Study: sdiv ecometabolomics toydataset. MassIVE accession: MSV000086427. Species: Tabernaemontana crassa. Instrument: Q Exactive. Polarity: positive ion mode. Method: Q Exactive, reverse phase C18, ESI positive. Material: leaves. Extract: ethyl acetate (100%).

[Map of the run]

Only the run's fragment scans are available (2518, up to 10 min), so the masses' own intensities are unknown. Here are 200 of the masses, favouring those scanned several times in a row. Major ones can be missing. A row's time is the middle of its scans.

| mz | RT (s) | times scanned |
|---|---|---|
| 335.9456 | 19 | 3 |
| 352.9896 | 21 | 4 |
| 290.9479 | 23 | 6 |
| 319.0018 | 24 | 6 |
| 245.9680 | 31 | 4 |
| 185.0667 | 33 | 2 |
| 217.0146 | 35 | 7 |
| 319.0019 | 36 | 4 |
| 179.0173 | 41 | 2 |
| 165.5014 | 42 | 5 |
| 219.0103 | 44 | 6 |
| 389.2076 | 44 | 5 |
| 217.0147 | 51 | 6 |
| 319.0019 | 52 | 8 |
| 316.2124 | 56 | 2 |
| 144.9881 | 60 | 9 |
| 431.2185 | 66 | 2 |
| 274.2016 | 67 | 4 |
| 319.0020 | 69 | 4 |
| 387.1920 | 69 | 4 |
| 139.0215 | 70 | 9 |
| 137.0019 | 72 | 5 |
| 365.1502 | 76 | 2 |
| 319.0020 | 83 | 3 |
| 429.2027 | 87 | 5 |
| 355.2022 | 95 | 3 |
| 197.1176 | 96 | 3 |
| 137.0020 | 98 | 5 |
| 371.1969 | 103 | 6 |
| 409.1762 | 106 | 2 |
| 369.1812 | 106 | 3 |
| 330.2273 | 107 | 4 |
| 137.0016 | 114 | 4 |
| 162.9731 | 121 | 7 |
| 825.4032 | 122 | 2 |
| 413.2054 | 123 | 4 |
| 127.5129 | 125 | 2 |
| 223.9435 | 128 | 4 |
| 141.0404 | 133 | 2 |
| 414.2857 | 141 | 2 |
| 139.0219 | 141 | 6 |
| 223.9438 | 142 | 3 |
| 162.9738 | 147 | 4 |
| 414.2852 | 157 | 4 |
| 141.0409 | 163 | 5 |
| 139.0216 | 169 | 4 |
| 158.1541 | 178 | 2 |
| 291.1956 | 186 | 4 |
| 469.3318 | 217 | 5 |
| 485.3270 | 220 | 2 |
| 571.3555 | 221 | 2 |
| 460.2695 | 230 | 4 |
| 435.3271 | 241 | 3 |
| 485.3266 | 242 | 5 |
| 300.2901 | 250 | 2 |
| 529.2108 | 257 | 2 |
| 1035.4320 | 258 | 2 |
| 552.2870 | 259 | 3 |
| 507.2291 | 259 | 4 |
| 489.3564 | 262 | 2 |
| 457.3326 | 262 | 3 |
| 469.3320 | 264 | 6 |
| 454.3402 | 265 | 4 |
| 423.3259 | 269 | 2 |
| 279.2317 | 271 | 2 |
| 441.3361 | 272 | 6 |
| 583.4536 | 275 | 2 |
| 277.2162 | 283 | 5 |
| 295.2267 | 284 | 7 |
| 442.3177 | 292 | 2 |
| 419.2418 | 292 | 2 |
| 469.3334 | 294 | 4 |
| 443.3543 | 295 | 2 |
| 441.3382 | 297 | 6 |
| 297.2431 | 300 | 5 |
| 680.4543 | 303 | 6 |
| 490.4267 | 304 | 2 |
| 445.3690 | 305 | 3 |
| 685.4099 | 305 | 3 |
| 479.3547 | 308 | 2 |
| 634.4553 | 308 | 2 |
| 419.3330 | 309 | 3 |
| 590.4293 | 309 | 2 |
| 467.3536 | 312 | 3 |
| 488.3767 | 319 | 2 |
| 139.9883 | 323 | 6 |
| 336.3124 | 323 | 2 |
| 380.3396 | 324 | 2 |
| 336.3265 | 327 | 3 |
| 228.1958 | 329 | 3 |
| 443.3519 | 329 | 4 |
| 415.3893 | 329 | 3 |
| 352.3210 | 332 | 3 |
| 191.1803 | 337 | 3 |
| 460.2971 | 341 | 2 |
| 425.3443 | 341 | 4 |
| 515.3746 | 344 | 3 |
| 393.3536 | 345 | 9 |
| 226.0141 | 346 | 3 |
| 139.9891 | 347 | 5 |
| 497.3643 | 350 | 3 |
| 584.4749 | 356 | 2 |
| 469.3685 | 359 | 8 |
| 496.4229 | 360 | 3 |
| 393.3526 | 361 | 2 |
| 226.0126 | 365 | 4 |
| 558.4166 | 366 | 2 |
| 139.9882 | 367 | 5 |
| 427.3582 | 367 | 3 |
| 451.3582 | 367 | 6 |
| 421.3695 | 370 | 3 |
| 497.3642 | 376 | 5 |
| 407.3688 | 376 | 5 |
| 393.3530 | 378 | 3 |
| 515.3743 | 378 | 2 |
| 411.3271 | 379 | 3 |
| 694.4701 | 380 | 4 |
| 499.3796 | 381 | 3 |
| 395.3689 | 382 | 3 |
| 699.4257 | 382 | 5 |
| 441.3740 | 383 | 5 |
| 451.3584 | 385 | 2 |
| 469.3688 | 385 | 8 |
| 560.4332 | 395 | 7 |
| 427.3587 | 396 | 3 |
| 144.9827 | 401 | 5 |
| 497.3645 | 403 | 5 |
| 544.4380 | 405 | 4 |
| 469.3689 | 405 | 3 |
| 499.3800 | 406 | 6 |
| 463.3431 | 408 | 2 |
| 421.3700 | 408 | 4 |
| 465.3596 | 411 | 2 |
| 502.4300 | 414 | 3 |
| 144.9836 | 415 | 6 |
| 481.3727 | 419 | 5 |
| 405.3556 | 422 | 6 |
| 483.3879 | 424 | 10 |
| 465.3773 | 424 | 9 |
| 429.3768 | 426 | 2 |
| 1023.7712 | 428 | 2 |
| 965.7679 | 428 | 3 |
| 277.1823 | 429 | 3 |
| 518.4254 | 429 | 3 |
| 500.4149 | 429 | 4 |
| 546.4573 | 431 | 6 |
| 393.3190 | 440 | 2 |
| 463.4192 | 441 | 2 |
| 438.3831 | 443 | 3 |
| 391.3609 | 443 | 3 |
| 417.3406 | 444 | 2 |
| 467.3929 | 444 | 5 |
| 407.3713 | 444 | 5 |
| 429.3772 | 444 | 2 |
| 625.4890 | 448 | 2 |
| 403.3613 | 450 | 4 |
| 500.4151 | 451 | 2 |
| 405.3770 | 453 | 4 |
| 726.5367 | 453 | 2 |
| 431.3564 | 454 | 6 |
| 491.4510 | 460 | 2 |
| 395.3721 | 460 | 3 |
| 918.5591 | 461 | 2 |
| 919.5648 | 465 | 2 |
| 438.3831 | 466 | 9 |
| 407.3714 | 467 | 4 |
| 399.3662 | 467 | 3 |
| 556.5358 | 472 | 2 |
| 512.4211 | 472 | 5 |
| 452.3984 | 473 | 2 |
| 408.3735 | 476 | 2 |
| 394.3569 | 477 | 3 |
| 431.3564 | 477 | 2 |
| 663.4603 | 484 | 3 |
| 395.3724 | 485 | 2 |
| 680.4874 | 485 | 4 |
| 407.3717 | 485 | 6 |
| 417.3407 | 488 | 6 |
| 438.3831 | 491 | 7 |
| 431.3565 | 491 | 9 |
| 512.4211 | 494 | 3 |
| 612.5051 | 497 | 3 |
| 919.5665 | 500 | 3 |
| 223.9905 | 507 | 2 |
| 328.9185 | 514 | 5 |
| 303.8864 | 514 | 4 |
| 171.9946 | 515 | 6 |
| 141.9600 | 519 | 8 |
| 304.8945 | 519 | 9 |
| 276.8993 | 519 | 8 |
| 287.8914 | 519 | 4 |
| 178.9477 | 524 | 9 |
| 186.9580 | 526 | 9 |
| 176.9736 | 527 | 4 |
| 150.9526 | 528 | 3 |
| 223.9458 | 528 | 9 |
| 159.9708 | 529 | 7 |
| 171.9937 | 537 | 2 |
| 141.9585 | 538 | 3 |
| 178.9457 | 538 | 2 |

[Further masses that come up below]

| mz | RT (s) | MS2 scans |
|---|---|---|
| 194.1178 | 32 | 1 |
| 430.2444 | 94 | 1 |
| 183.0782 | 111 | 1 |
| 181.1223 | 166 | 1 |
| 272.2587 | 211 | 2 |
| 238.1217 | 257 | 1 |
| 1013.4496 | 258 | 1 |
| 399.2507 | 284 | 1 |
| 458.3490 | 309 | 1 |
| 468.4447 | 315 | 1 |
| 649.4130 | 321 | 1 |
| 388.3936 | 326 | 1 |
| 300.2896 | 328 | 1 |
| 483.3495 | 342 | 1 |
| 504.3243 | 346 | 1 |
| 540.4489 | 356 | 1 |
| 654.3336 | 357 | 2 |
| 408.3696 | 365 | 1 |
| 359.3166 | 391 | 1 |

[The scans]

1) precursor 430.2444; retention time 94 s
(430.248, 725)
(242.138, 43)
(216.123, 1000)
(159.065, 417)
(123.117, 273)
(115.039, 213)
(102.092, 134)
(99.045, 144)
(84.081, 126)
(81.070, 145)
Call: Likely COC(=O)CCC(=O)OCCN1C(C)(C)CC(OC(=O)CCC(=O)OC)CC1(C)C (C21H35NO8, [M+H]+).
Peaks: 81.070 = C6H9+ | 84.081 = C5H10N+ tetrahydropyridinium (piperidine type) | 99.045 = C5H7O2+ | 102.092 = C5H12NO+ | 115.039 = C5H7O3+ (piece *C(=O)CCC(=O)OC) | 123.117 = C9H15+ | 159.065 = C7H11O4+ (piece *CCOC(=O)CCC(=O)OC) | 216.123 = C10H18NO4+ | 242.138 = C12H20NO4+ | 430.248 = C21H36NO8+ (precursor)
Ranked candidates for C21H35NO8 [M+H]+: COC(=O)CCC(=O)OCCN1C(C)(C)CC(OC(=O)CCC(=O)OC)CC1(C)C, p=77% | none of these, p=23%

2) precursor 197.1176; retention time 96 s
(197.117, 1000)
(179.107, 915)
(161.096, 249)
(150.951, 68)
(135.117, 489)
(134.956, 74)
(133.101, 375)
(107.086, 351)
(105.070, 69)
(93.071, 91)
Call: Loliolide, C11H16O3, [M+H]+, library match (level 2). SMILES CC1(C)CC(O)CC2(C)OC(=O)C=C12.
Peaks: 93.071 = C7H9+ | 105.070 = C8H9+ loss of C3H8O3 | 107.086 = C8H11+ loss of C3H6O3 | 133.101 = C10H13+ loss of CH2O2 + H2O | 135.117 = C10H15+ loss of CH2O3 | 161.096 = C11H13O+ loss of 2 H2O | 179.107 = C11H15O2+ loss of H2O | 197.117 = C11H17O3+ (precursor)

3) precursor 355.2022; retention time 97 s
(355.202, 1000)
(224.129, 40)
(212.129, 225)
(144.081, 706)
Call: Level 2: Yohimbine | C21H26N2O3 | [M+H]+ | COC(=O)C1C(O)CCC2CN3CCc4c([nH]c5ccccc45)C3CC21.
Peaks: 144.081 = C10H10N+ | 212.129 = C11H18NO3+ | 224.129 = C12H18NO3+ | 355.202 = C21H27N2O3+ (precursor)

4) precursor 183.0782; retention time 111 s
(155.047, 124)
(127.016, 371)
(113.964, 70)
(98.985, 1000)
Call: [M+H]+ of C6H15O4P: Triethyl phosphate, CCOP(=O)(OCC)OCC. Class: Organic phosphoric acids and derivatives.
Peaks: 98.985 = H4O4P+ loss of C6H12 | 127.016 = C2H8O4P+ loss of C4H8 | 155.047 = C4H12O4P+ loss of C2H4
Ranked candidates for C6H15O4P [M+H]+: Triethyl phosphate, CCOP(=O)(OCC)OCC, p=98% | none of these, p=2%

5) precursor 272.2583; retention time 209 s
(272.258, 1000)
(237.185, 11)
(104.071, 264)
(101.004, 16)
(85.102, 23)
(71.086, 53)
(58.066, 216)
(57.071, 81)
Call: Likely 2-(Dodecyldimethylammonio)acetate, CCCCCCCCCCCC[N+](C)(C)CC(=O)[O-] or a close isomer (C16H33NO2, [M+H]+). Class: Carboxylic acids and derivatives.
Peaks: 57.071 = C4H9+ | 58.066 = C3H8N+ | 71.086 = C5H11+ | 85.102 = C6H13+ | 104.071 = C4H10NO2+ | 272.258 = C16H34NO2+ (precursor)

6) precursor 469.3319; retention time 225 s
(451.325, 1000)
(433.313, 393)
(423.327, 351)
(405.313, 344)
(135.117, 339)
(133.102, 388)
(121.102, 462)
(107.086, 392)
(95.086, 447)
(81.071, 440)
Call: Level 3: C30H44O4 | [M+H]+ | C1CC2(C)CCC3(C)C(=C2CC1(C)C(=O)O)CC(=O)C1C2(C)CCC(=O)C(C)(C)C2CCC13C or isomer.
Peaks: 81.071 = C6H9+ | 95.086 = C7H11+ | 107.086 = C8H11+ | 133.102 = C10H13+ | 135.117 = C10H15+ | 423.327 = C29H43O2+ loss of CH2O2 | 451.325 = C30H43O3+ loss of H2O

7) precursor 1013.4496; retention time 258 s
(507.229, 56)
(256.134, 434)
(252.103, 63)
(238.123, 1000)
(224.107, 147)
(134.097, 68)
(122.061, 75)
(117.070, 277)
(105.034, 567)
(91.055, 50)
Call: Tentatively Asperphenamate, O=C(NC(COC(=O)C(Cc1ccccc1)NC(=O)c1ccccc1)Cc1ccccc1)c1ccccc1 (C32H30N2O4, [2M+H]+). Another ion of the same compound would help confirm this.
Peaks: 91.055 = C7H7+ | 105.034 = C7H5O+ | 117.070 = C9H9+ | 122.061 = C7H8NO+ | 134.097 = C9H12N+ | 224.107 = C15H14NO+ | 238.123 = C16H16NO+ | 252.103 = C16H14NO2+ | 256.134 = C16H18NO2+

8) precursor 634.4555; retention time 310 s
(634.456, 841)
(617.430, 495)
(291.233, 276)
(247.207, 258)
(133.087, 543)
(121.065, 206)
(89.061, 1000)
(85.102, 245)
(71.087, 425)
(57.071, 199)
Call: Level 2: Nonoxynol-9 | C33H60O10 | [M+NH4]+ | CCCCCCCCCc1ccc(OCCOCCOCCOCCOCCOCCOCCOCCOCCO)cc1 Stereochemistry is not determined.
Peaks: 57.071 = C4H9+ (piece *CCCC) | 71.087 = C5H11+ (piece *CCCCC) | 85.102 = C6H13+ (piece *CCCCCC) | 89.061 = C4H9O2+ (piece *CCOCCO) | 121.065 = C8H9O+ | 133.087 = C6H13O3+ (piece *CCOCCOCCO) | 247.207 = C17H27O+ (piece *CCOc1ccc(CCCCCCCCC)cc1) | 291.233 = C19H31O2+ (piece *CCOCCOc1ccc(CCCCCCCCC)cc1) | 617.430 = C33H61O10+ loss of NH3 | 634.456 = C33H64NO10+ (precursor)

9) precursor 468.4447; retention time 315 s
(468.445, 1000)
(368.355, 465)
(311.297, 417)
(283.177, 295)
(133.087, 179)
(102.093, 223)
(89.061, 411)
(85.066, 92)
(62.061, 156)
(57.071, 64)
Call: [M+H]+ of C29H57NO3; a weak lead is CCCCCCCCCCCCCCCCCC(=O)OCCN1C(C)(C)CC(O)CC1(C)C or something close to it.
Peaks: 57.071 = C4H9+ | 62.061 = C2H8NO+ | 85.066 = C5H9O+ | 102.093 = C5H12NO+ | 311.297 = C20H39O2+ | 368.355 = C23H46NO2+ | 468.445 = C29H58NO3+ (precursor)
Ranked candidates for C29H57NO3 [M+H]+: CCCCCCCCCCCCCCCCCC(=O)OCCN1C(C)(C)CC(O)CC1(C)C, p=39% | none of these, p=61%

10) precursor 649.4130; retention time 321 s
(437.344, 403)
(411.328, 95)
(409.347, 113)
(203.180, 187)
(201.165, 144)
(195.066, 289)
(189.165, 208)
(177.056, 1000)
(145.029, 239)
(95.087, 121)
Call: [M+H]+ of C40H56O7; a weak lead is Eucalyptolic acid, COc1cc(C=CC(=O)OC2C(O)CC3(C)C(CCC4(C)C3CC=C3C5CC(C)(C)CCC5(C(=O)O)CCC34C)C2(C)C)ccc1O or something close to it.
Peaks: 95.087 = C7H11+ | 145.029 = C9H5O2+ | 177.056 = C10H9O3+ | 189.165 = C14H21+ | 195.066 = C10H11O4+ | 201.165 = C15H21+ | 203.180 = C15H23+ | 409.347 = C29H45O+ | 411.328 = C28H43O2+ | 437.344 = C30H45O2+

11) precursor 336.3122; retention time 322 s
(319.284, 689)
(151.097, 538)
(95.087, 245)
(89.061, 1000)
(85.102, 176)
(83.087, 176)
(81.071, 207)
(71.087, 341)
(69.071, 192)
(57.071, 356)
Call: Likely Triethylene Glycol Monododecyl Ether, CCCCCCCCCCCCOCCOCCOCCO or a close isomer (C18H38O4, [M+NH4]+).
Peaks: 57.071 = C4H9+ | 69.071 = C5H9+ | 71.087 = C5H11+ | 81.071 = C6H9+ | 83.087 = C6H11+ | 85.102 = C6H13+ | 95.087 = C7H11+ | 151.097 = C6H15O4+ | 319.284 = C18H39O4+ loss of NH3

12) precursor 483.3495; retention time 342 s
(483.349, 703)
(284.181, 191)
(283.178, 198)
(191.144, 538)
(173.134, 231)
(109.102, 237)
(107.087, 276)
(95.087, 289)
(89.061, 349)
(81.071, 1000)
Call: C31H46O4, [M+H]+: COC(=O)C1(C)CCC2(C)CCC3(C)C(=CC(=O)C4C5(C)CCC(=O)C(C)(C)C5CCC43C)C2C1 or an isomer (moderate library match). The isomer COC(=O)C1(C)CCC2(C)CCC3(C)C(=C2C1)CC(=O)C1C2(C)CCC(=O)C(C)(C)C2CCC13C fits about as well.
Peaks: 81.071 = C6H9+ | 95.087 = C7H11+ | 107.087 = C8H11+ | 109.102 = C8H13+ | 173.134 = C13H17+ | 483.349 = C31H47O4+ (precursor)

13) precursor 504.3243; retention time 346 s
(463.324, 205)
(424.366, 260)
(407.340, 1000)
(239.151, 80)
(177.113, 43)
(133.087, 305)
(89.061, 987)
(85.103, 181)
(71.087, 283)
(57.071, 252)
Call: Likely C12-alkyl-5-ethoxy-sulfate, CCCCCCCCCCCCOCCOCCOCCOCCOCCOS(=O)(=O)O or a close isomer (C22H46O9S, [M+NH4]+).
Peaks: 57.071 = C4H9+ | 71.087 = C5H11+ | 85.103 = C6H13+ | 89.061 = C4H9O2+ | 133.087 = C6H13O3+ | 177.113 = C8H17O4+ | 239.151 = C10H23O6+ | 407.340 = C22H47O6+ loss of H3NO3S

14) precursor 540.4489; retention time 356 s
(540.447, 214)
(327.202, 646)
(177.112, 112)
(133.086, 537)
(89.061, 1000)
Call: [M+NH4]+ of C28H58O8; a weak lead is CCCCCCCCCCCCCCOCCOCCOCCOCCOCCOCCOCCO or something close to it.
Peaks: 327.202 = C14H31O8+ | 540.447 = C28H62NO8+ (precursor)

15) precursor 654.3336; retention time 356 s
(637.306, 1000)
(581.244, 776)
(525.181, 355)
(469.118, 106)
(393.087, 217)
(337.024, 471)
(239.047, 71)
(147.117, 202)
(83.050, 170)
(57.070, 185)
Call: Tentatively CC(C)(C)c1ccc(OP2(=O)OCC3(CO2)COP(=O)(Oc2ccc(C(C)(C)C)cc2C(C)(C)C)OC3)c(C(C)(C)C)c1 (C33H50O8P2, [M+NH4]+).
Peaks: 57.070 = C4H9+ | 83.050 = C5H7O+ | 147.117 = C11H15+ | 393.087 = C15H23O8P2+ | 469.118 = C21H27O8P2+ | 525.181 = C25H35O8P2+ | 581.244 = C29H43O8P2+ loss of C4H11N | 637.306 = C33H51O8P2+ loss of NH3
Ranked candidates for C33H50O8P2 [M+NH4]+: CC(C)(C)c1ccc(OP2(=O)OCC3(CO2)COP(=O)(Oc2ccc(C(C)(C)C)cc2C(C)(C)C)OC3)c(C(C)(C)C)c1, p=51% | none of these, p=49%

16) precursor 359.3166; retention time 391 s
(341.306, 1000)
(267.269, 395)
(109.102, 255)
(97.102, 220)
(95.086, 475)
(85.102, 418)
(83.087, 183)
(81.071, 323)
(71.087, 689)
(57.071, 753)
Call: [M+H]+ of MG 18:0, C21H42O4; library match, given at the level the spectrum supports.
Peaks: 57.071 = C4H9+ | 71.087 = C5H11+ | 81.071 = C6H9+ | 83.087 = C6H11+ | 85.102 = C6H13+ | 95.086 = C7H11+ | 97.102 = C7H13+ | 109.102 = C8H13+ | 267.269 = C18H35O+ loss of C3H8O3 | 341.306 = C21H41O3+ loss of H2O

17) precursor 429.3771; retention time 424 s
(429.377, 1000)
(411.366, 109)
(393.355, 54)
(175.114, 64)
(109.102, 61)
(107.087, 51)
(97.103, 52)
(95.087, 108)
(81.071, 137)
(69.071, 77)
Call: [M+H]+ of C29H48O2; a weak lead is CCC(CCC(C)C1CCC2C3C(=O)C=C4CC(O)CCC4(C)C3CCC12C)C(C)C or something close to it. Class: Steroids and steroid derivatives.
Peaks: 69.071 = C5H9+ | 81.071 = C6H9+ | 95.087 = C7H11+ | 97.103 = C7H13+ | 107.087 = C8H11+ | 109.102 = C8H13+ | 175.114 = C12H15O+ | 393.355 = C29H45+ loss of 2 H2O | 411.366 = C29H47O+ loss of H2O | 429.377 = C29H49O2+ (precursor)
Ranked candidates for C29H48O2 [M+H]+: CCC(CCC(C)C1CCC2C3C(=O)C=C4CC(O)CCC4(C)C3CCC12C)C(C)C, p=46% | Stigmastane-3,6-dione, CCC(CCC(C)C1CCC2C3CC(=O)C4CC(=O)CCC4(C)C3CCC12C)C(C)C, p=8% | CCC(CCC(C)C1CCC2C3C(C=O)=C4CC(O)CCC4(C)C3CCC12C)C(C)C, p=4% | CCC(CCC(C)C1CCC2C3C(=O)C(=O)C4CCCCC4(C)C3CCC12C)C(C)C, p=3% | none of these, p=39%

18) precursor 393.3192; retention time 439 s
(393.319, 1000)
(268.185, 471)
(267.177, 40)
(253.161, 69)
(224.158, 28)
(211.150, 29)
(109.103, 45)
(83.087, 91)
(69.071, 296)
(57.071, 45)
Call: Tentatively Ergosta-4,6,8(14),22-tetraen-3-one, CC(C)C(C)C=CC(C)C1CCC2=C3C=CC4=CC(=O)CCC4(C)C3CCC21C (C28H40O, [M+H]+).
Peaks: 57.071 = C4H9+ | 69.071 = C5H9+ | 83.087 = C6H11+ | 109.103 = C8H13+ | 211.150 = C16H19+ | 253.161 = C18H21O+ | 267.177 = C19H23O+ | 393.319 = C28H41O+ (precursor)
Ranked candidates for C28H40O [M+H]+: Ergosta-4,6,8(14),22-tetraen-3-one, CC(C)C(C)C=CC(C)C1CCC2=C3C=CC4=CC(=O)CCC4(C)C3CCC21C, p=68% | none of these, p=32%

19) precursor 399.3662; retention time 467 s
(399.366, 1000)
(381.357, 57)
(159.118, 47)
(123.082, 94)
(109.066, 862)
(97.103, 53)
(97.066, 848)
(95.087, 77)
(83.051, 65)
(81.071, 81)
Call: Tentatively campest-4-en-3-one, CC(C)C(C)CCC(C)C1CCC2C3CCC4=CC(=O)CCC4(C)C3CCC12C (C28H46O, [M+H]+).
Peaks: 81.071 = C6H9+ | 83.051 = C5H7O+ | 95.087 = C7H11+ | 97.066 = C6H9O+ | 97.103 = C7H13+ | 109.066 = C7H9O+ | 123.082 = C8H11O+ | 159.118 = C12H15+ | 399.366 = C28H47O+ (precursor)
Ranked candidates for C28H46O [M+H]+: campest-4-en-3-one, CC(C)C(C)CCC(C)C1CCC2C3CCC4=CC(=O)CCC4(C)C3CCC12C, p=70% | CCC(C)CCCC(C)C1CCC2C3CCC4=CC(=O)CCC4(C)C3CCC12C, p=3% | none of these, p=27%

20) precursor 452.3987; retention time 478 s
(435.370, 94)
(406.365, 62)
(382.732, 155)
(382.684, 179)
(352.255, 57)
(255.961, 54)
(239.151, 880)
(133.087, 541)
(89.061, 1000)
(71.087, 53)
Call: Likely CCCCCCCCCCCCCCOCCOCCOCCOCCOCCO or a close isomer (C24H50O6, [M+NH4]+).
Peaks: 71.087 = C5H11+ | 239.151 = C10H23O6+ | 435.370 = C24H51O6+ loss of NH3

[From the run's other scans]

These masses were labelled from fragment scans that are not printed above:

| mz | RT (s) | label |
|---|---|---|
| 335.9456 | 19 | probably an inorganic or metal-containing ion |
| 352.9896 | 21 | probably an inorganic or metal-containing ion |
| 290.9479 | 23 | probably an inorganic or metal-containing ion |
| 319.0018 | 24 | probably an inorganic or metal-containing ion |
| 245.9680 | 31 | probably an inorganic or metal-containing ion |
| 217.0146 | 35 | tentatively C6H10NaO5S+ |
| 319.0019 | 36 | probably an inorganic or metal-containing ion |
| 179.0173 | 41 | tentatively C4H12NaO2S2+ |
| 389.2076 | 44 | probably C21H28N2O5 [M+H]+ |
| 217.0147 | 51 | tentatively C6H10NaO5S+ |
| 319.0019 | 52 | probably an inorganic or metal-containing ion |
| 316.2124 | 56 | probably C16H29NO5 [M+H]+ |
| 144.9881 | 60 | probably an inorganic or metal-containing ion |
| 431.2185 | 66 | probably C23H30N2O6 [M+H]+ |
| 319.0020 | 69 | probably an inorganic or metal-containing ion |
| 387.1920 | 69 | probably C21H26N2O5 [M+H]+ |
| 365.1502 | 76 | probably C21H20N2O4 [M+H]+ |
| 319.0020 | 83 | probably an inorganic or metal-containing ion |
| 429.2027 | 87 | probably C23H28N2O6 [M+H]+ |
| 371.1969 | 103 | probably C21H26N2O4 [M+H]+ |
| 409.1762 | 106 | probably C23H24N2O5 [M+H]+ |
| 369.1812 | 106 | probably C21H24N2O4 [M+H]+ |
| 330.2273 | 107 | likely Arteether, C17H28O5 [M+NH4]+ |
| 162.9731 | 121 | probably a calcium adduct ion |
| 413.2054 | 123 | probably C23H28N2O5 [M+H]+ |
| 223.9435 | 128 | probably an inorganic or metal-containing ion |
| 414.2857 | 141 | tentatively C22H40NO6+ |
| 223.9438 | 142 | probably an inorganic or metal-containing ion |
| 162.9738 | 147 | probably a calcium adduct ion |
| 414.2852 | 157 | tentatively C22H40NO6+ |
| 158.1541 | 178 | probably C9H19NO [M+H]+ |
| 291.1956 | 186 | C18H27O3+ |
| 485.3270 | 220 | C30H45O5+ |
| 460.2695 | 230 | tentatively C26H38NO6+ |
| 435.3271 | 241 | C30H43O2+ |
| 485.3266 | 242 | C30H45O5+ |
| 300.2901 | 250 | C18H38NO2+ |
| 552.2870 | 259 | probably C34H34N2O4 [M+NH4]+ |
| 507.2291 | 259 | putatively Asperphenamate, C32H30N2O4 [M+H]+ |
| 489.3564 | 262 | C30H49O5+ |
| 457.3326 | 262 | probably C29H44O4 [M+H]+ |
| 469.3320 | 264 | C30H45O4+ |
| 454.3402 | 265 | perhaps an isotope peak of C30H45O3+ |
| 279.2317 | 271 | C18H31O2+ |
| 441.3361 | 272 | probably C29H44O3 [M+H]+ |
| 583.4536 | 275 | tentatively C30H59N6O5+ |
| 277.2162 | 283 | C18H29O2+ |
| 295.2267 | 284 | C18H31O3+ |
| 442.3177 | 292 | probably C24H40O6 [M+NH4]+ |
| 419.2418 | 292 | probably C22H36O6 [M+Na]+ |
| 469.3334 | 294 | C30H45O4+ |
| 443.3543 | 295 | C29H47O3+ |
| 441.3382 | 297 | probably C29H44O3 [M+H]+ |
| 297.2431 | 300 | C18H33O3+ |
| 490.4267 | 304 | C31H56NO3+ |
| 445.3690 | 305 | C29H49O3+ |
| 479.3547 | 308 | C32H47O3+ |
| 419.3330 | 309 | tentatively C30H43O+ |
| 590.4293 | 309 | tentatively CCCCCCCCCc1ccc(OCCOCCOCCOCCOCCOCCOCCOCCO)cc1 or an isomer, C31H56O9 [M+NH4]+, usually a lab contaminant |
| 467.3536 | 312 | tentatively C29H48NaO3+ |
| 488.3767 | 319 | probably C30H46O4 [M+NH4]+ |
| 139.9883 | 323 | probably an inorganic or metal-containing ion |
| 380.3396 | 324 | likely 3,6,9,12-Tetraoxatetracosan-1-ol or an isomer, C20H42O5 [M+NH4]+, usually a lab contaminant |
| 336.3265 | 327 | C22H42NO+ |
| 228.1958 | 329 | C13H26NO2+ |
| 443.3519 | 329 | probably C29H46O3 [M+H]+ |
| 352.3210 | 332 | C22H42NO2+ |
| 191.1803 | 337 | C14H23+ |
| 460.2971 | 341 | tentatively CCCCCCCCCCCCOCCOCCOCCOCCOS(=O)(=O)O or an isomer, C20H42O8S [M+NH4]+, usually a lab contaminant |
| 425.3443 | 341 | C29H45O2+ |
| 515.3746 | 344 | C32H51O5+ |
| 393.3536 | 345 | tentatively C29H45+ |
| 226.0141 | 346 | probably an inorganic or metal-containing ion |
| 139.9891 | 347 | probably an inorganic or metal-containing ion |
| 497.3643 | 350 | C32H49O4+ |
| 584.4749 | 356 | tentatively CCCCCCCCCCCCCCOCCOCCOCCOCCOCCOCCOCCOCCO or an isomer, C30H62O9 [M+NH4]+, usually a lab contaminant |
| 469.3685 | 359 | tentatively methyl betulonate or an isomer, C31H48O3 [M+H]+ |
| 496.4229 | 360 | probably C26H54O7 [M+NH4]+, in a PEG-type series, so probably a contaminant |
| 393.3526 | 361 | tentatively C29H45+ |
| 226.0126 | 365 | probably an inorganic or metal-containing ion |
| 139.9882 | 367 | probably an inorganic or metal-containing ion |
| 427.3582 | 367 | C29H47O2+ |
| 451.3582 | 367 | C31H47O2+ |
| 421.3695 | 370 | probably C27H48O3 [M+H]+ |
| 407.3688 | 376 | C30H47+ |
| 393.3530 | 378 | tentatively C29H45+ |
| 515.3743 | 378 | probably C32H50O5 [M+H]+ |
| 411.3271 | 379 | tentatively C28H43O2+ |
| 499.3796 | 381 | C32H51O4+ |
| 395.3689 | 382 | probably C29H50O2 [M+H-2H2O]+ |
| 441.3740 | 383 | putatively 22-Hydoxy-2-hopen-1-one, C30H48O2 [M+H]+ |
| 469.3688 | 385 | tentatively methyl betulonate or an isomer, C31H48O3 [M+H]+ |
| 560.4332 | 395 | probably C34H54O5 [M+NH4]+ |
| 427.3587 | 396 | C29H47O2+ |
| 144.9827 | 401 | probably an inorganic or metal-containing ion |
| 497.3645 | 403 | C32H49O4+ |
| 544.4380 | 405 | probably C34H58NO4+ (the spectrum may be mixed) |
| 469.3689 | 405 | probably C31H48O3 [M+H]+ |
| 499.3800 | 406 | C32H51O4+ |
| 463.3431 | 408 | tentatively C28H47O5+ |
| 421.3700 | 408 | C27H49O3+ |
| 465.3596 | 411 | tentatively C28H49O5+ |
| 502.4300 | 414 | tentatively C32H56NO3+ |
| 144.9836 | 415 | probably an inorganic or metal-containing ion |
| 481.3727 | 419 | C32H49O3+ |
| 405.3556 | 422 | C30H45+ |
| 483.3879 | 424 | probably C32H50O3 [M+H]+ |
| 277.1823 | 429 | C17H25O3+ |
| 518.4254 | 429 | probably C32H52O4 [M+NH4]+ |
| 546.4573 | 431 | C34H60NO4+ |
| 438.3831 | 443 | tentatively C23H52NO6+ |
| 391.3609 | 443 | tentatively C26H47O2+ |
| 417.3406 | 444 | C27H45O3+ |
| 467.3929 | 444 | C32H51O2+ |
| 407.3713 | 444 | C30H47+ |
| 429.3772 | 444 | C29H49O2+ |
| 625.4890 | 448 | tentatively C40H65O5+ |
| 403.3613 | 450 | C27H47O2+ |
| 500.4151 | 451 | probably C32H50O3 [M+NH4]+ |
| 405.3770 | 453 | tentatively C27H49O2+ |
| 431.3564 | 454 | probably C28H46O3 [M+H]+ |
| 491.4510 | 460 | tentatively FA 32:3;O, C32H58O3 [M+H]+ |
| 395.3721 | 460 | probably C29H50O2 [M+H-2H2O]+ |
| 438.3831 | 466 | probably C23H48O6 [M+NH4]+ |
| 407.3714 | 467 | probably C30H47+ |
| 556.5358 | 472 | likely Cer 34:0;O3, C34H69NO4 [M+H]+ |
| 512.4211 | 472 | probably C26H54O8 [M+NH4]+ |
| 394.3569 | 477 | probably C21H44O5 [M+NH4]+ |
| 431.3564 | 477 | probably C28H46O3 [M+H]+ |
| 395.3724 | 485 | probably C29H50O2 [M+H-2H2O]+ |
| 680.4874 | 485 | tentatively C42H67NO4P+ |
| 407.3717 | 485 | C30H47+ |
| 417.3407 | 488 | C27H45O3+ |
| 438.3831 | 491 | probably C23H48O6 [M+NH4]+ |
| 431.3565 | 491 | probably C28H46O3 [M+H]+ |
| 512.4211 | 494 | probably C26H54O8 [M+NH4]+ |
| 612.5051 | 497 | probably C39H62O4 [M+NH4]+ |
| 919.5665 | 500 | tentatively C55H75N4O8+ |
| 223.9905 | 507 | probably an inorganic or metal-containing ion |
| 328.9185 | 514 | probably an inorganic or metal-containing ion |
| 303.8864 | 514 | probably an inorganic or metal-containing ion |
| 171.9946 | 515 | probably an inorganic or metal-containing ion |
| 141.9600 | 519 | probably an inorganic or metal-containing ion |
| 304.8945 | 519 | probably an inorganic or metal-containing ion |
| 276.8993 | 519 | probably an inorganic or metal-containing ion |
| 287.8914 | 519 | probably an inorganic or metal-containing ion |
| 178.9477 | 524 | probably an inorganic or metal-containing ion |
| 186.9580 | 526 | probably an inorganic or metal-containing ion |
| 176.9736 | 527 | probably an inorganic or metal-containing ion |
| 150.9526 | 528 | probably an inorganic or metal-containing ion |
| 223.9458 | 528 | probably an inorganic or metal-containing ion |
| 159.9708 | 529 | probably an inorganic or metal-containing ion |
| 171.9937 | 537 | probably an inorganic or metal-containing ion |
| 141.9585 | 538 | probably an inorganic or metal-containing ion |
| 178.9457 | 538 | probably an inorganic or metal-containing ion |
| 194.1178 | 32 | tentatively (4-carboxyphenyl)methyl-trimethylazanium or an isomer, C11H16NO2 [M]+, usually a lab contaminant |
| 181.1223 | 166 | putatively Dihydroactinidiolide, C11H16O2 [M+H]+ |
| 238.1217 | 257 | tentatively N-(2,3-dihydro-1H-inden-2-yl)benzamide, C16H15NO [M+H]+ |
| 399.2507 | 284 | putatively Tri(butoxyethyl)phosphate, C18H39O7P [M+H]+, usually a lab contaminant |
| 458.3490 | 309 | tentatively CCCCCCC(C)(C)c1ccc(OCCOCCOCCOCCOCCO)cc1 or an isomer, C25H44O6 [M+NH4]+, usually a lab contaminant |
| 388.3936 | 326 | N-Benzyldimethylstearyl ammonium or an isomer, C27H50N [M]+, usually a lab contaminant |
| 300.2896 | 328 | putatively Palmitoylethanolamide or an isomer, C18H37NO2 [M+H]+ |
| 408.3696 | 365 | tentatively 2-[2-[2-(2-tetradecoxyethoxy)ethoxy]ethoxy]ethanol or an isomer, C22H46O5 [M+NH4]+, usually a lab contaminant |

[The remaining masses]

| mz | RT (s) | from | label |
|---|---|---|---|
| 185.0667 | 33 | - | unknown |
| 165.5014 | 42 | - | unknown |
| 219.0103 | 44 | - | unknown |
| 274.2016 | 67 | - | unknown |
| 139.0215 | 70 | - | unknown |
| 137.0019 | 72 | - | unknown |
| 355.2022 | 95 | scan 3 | putatively Yohimbine, C21H26N2O3 [M+H]+ |
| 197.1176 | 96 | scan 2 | putatively Loliolide, C11H16O3 [M+H]+ |
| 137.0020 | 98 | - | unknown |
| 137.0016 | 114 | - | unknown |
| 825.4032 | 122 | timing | probably [2M+H]+ of the molecule that gives 413.2054 (C23H28N2O5) |
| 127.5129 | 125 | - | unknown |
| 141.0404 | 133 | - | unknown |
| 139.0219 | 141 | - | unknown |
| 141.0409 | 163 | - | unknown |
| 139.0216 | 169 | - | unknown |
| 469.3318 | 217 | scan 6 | tentatively CC1(C(=O)O)CCC2(C)CCC3(C)C(=C2C1)CC(=O)C1C2(C)CCC(=O)C(C)(C)C2CCC13C or an isomer, C30H44O4 [M+H]+ |
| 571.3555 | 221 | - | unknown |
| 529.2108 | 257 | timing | probably [M+Na]+ of the molecule that gives 507.2291 (putatively Asperphenamate) |
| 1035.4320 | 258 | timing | probably [2M+Na]+ of the molecule that gives 507.2291 (putatively Asperphenamate) |
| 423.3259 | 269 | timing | probably [M+H-H2O]+ of the molecule that gives 441.3361 (C29H44O3) |
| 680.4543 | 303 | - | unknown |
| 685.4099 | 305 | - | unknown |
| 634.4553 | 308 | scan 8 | putatively Nonoxynol-9, C33H60O10 [M+NH4]+, usually a lab contaminant |
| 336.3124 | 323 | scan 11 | likely Triethylene Glycol Monododecyl Ether or an isomer, C18H38O4 [M+NH4]+, usually a lab contaminant |
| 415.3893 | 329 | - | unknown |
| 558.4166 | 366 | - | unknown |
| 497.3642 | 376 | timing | probably [M+H-H2O]+ of the molecule that gives 515.3743 (C32H50O5) |
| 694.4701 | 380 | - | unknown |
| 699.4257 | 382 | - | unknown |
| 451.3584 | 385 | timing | probably [M+H-H2O]+ of the molecule that gives 469.3688 (tentatively methyl betulonate or an isomer) |
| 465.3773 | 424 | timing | probably [M+H-H2O]+ of the molecule that gives 483.3879 (C32H50O3) |
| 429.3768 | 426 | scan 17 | tentatively CCC(CCC(C)C1CCC2C3C(=O)C=C4CC(O)CCC4(C)C3CCC12C)C(C)C or an isomer, C29H48O2 [M+H]+ |
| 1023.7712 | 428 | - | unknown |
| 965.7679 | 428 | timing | probably [2M+H]+ of the molecule that gives 483.3879 (C32H50O3) |
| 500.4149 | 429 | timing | probably [M+NH4]+ of the molecule that gives 483.3879 (C32H50O3) |
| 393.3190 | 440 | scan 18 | tentatively Ergosta-4,6,8(14),22-tetraen-3-one, C28H40O [M+H]+ |
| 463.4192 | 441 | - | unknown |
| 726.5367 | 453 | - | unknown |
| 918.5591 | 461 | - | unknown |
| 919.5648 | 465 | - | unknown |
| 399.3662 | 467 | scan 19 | tentatively campest-4-en-3-one, C28H46O [M+H]+ |
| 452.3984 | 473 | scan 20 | likely CCCCCCCCCCCCCCOCCOCCOCCOCCOCCO or an isomer, C24H50O6 [M+NH4]+, usually a lab contaminant |
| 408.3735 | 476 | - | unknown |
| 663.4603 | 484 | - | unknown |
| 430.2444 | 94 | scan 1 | likely COC(=O)CCC(=O)OCCN1C(C)(C)CC(OC(=O)CCC(=O)OC)CC1(C)C, C21H35NO8 [M+H]+, usually a lab contaminant |
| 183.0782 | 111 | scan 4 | Triethyl phosphate, C6H15O4P [M+H]+, usually a lab contaminant |
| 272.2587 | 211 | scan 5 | likely 2-(Dodecyldimethylammonio)acetate or an isomer, C16H33NO2 [M+H]+, usually a lab contaminant |
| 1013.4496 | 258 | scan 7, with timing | probably [2M+H]+ of the molecule that gives 507.2291 (putatively Asperphenamate) |
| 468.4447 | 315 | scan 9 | tentatively CCCCCCCCCCCCCCCCCC(=O)OCCN1C(C)(C)CC(O)CC1(C)C or an isomer, C29H57NO3 [M+H]+, usually a lab contaminant |
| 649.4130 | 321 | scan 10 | tentatively Eucalyptolic acid or an isomer, C40H56O7 [M+H]+ |
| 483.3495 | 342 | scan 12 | tentatively COC(=O)C1(C)CCC2(C)CCC3(C)C(=CC(=O)C4C5(C)CCC(=O)C(C)(C)C5CCC43C)C2C1 or an isomer, C31H46O4 [M+H]+ |
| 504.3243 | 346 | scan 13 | likely C12-alkyl-5-ethoxy-sulfate or an isomer, C22H46O9S [M+NH4]+, usually a lab contaminant |
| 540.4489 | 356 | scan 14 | tentatively CCCCCCCCCCCCCCOCCOCCOCCOCCOCCOCCOCCO or an isomer, C28H58O8 [M+NH4]+, usually a lab contaminant |
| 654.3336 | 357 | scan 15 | tentatively CC(C)(C)c1ccc(OP2(=O)OCC3(CO2)COP(=O)(Oc2ccc(C(C)(C)C)cc2C(C)(C)C)OC3)c(C(C)(C)C)c1, C33H50O8P2 [M+NH4]+, usually a lab contaminant |
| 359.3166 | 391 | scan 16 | putatively MG 18:0, C21H42O4 [M+H]+ |

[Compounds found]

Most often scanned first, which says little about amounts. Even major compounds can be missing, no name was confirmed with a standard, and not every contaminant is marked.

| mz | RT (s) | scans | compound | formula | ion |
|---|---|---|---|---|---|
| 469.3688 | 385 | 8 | tentatively methyl betulonate or an isomer | C31H48O3 | [M+H]+ |
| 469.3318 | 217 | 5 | tentatively CC1(C(=O)O)CCC2(C)CCC3(C)C(=C2C1)CC(=O)C1C2(C)CCC(=O)C(C)(C)C2CCC13C or an isomer | C30H44O4 | [M+H]+ |
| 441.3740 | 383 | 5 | putatively 22-Hydoxy-2-hopen-1-one | C30H48O2 | [M+H]+ |
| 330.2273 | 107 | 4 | likely Arteether | C17H28O5 | [M+NH4]+ |
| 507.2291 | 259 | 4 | putatively Asperphenamate | C32H30N2O4 | [M+H]+ |
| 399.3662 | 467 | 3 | tentatively campest-4-en-3-one | C28H46O | [M+H]+ |
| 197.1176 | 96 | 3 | putatively Loliolide | C11H16O3 | [M+H]+ |
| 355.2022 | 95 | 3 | putatively Yohimbine | C21H26N2O3 | [M+H]+ |
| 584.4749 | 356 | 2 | tentatively CCCCCCCCCCCCCCOCCOCCOCCOCCOCCOCCOCCOCCO or an isomer, usually a lab contaminant | C30H62O9 | [M+NH4]+ |
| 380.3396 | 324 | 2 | likely 3,6,9,12-Tetraoxatetracosan-1-ol or an isomer, usually a lab contaminant | C20H42O5 | [M+NH4]+ |
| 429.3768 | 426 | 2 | tentatively CCC(CCC(C)C1CCC2C3C(=O)C=C4CC(O)CCC4(C)C3CCC12C)C(C)C or an isomer | C29H48O2 | [M+H]+ |
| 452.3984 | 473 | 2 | likely CCCCCCCCCCCCCCOCCOCCOCCOCCOCCO or an isomer, usually a lab contaminant | C24H50O6 | [M+NH4]+ |
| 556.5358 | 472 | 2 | likely Cer 34:0;O3 | C34H69NO4 | [M+H]+ |
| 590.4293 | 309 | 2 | tentatively CCCCCCCCCc1ccc(OCCOCCOCCOCCOCCOCCOCCOCCO)cc1 or an isomer, usually a lab contaminant | C31H56O9 | [M+NH4]+ |
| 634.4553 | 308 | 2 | putatively Nonoxynol-9, usually a lab contaminant | C33H60O10 | [M+NH4]+ |
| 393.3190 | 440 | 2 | tentatively Ergosta-4,6,8(14),22-tetraen-3-one | C28H40O | [M+H]+ |
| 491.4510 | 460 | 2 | tentatively FA 32:3;O | C32H58O3 | [M+H]+ |
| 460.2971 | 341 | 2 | tentatively CCCCCCCCCCCCOCCOCCOCCOCCOS(=O)(=O)O or an isomer, usually a lab contaminant | C20H42O8S | [M+NH4]+ |
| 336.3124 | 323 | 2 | likely Triethylene Glycol Monododecyl Ether or an isomer, usually a lab contaminant | C18H38O4 | [M+NH4]+ |
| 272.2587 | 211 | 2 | likely 2-(Dodecyldimethylammonio)acetate or an isomer, usually a lab contaminant | C16H33NO2 | [M+H]+ |
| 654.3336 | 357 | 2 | tentatively CC(C)(C)c1ccc(OP2(=O)OCC3(CO2)COP(=O)(Oc2ccc(C(C)(C)C)cc2C(C)(C)C)OC3)c(C(C)(C)C)c1, usually a lab contaminant | C33H50O8P2 | [M+NH4]+ |
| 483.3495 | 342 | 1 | tentatively COC(=O)C1(C)CCC2(C)CCC3(C)C(=CC(=O)C4C5(C)CCC(=O)C(C)(C)C5CCC43C)C2C1 or an isomer | C31H46O4 | [M+H]+ |
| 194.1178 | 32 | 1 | tentatively (4-carboxyphenyl)methyl-trimethylazanium or an isomer, usually a lab contaminant | C11H16NO2 | [M]+ |
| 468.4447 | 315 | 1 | tentatively CCCCCCCCCCCCCCCCCC(=O)OCCN1C(C)(C)CC(O)CC1(C)C or an isomer, usually a lab contaminant | C29H57NO3 | [M+H]+ |
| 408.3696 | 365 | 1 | tentatively 2-[2-[2-(2-tetradecoxyethoxy)ethoxy]ethoxy]ethanol or an isomer, usually a lab contaminant | C22H46O5 | [M+NH4]+ |
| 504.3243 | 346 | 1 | likely C12-alkyl-5-ethoxy-sulfate or an isomer, usually a lab contaminant | C22H46O9S | [M+NH4]+ |
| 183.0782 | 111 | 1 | Triethyl phosphate, usually a lab contaminant | C6H15O4P | [M+H]+ |
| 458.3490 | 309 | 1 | tentatively CCCCCCC(C)(C)c1ccc(OCCOCCOCCOCCOCCO)cc1 or an isomer, usually a lab contaminant | C25H44O6 | [M+NH4]+ |
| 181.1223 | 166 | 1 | putatively Dihydroactinidiolide | C11H16O2 | [M+H]+ |
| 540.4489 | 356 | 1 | tentatively CCCCCCCCCCCCCCOCCOCCOCCOCCOCCOCCOCCO or an isomer, usually a lab contaminant | C28H58O8 | [M+NH4]+ |
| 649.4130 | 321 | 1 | tentatively Eucalyptolic acid or an isomer | C40H56O7 | [M+H]+ |
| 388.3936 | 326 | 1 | N-Benzyldimethylstearyl ammonium or an isomer, usually a lab contaminant | C27H50N | [M]+ |
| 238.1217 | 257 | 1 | tentatively N-(2,3-dihydro-1H-inden-2-yl)benzamide | C16H15NO | [M+H]+ |
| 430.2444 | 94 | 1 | likely COC(=O)CCC(=O)OCCN1C(C)(C)CC(OC(=O)CCC(=O)OC)CC1(C)C, usually a lab contaminant | C21H35NO8 | [M+H]+ |
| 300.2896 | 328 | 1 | putatively Palmitoylethanolamide or an isomer | C18H37NO2 | [M+H]+ |
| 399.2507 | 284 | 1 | putatively Tri(butoxyethyl)phosphate, usually a lab contaminant | C18H39O7P | [M+H]+ |
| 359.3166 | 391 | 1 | putatively MG 18:0 | C21H42O4 | [M+H]+ |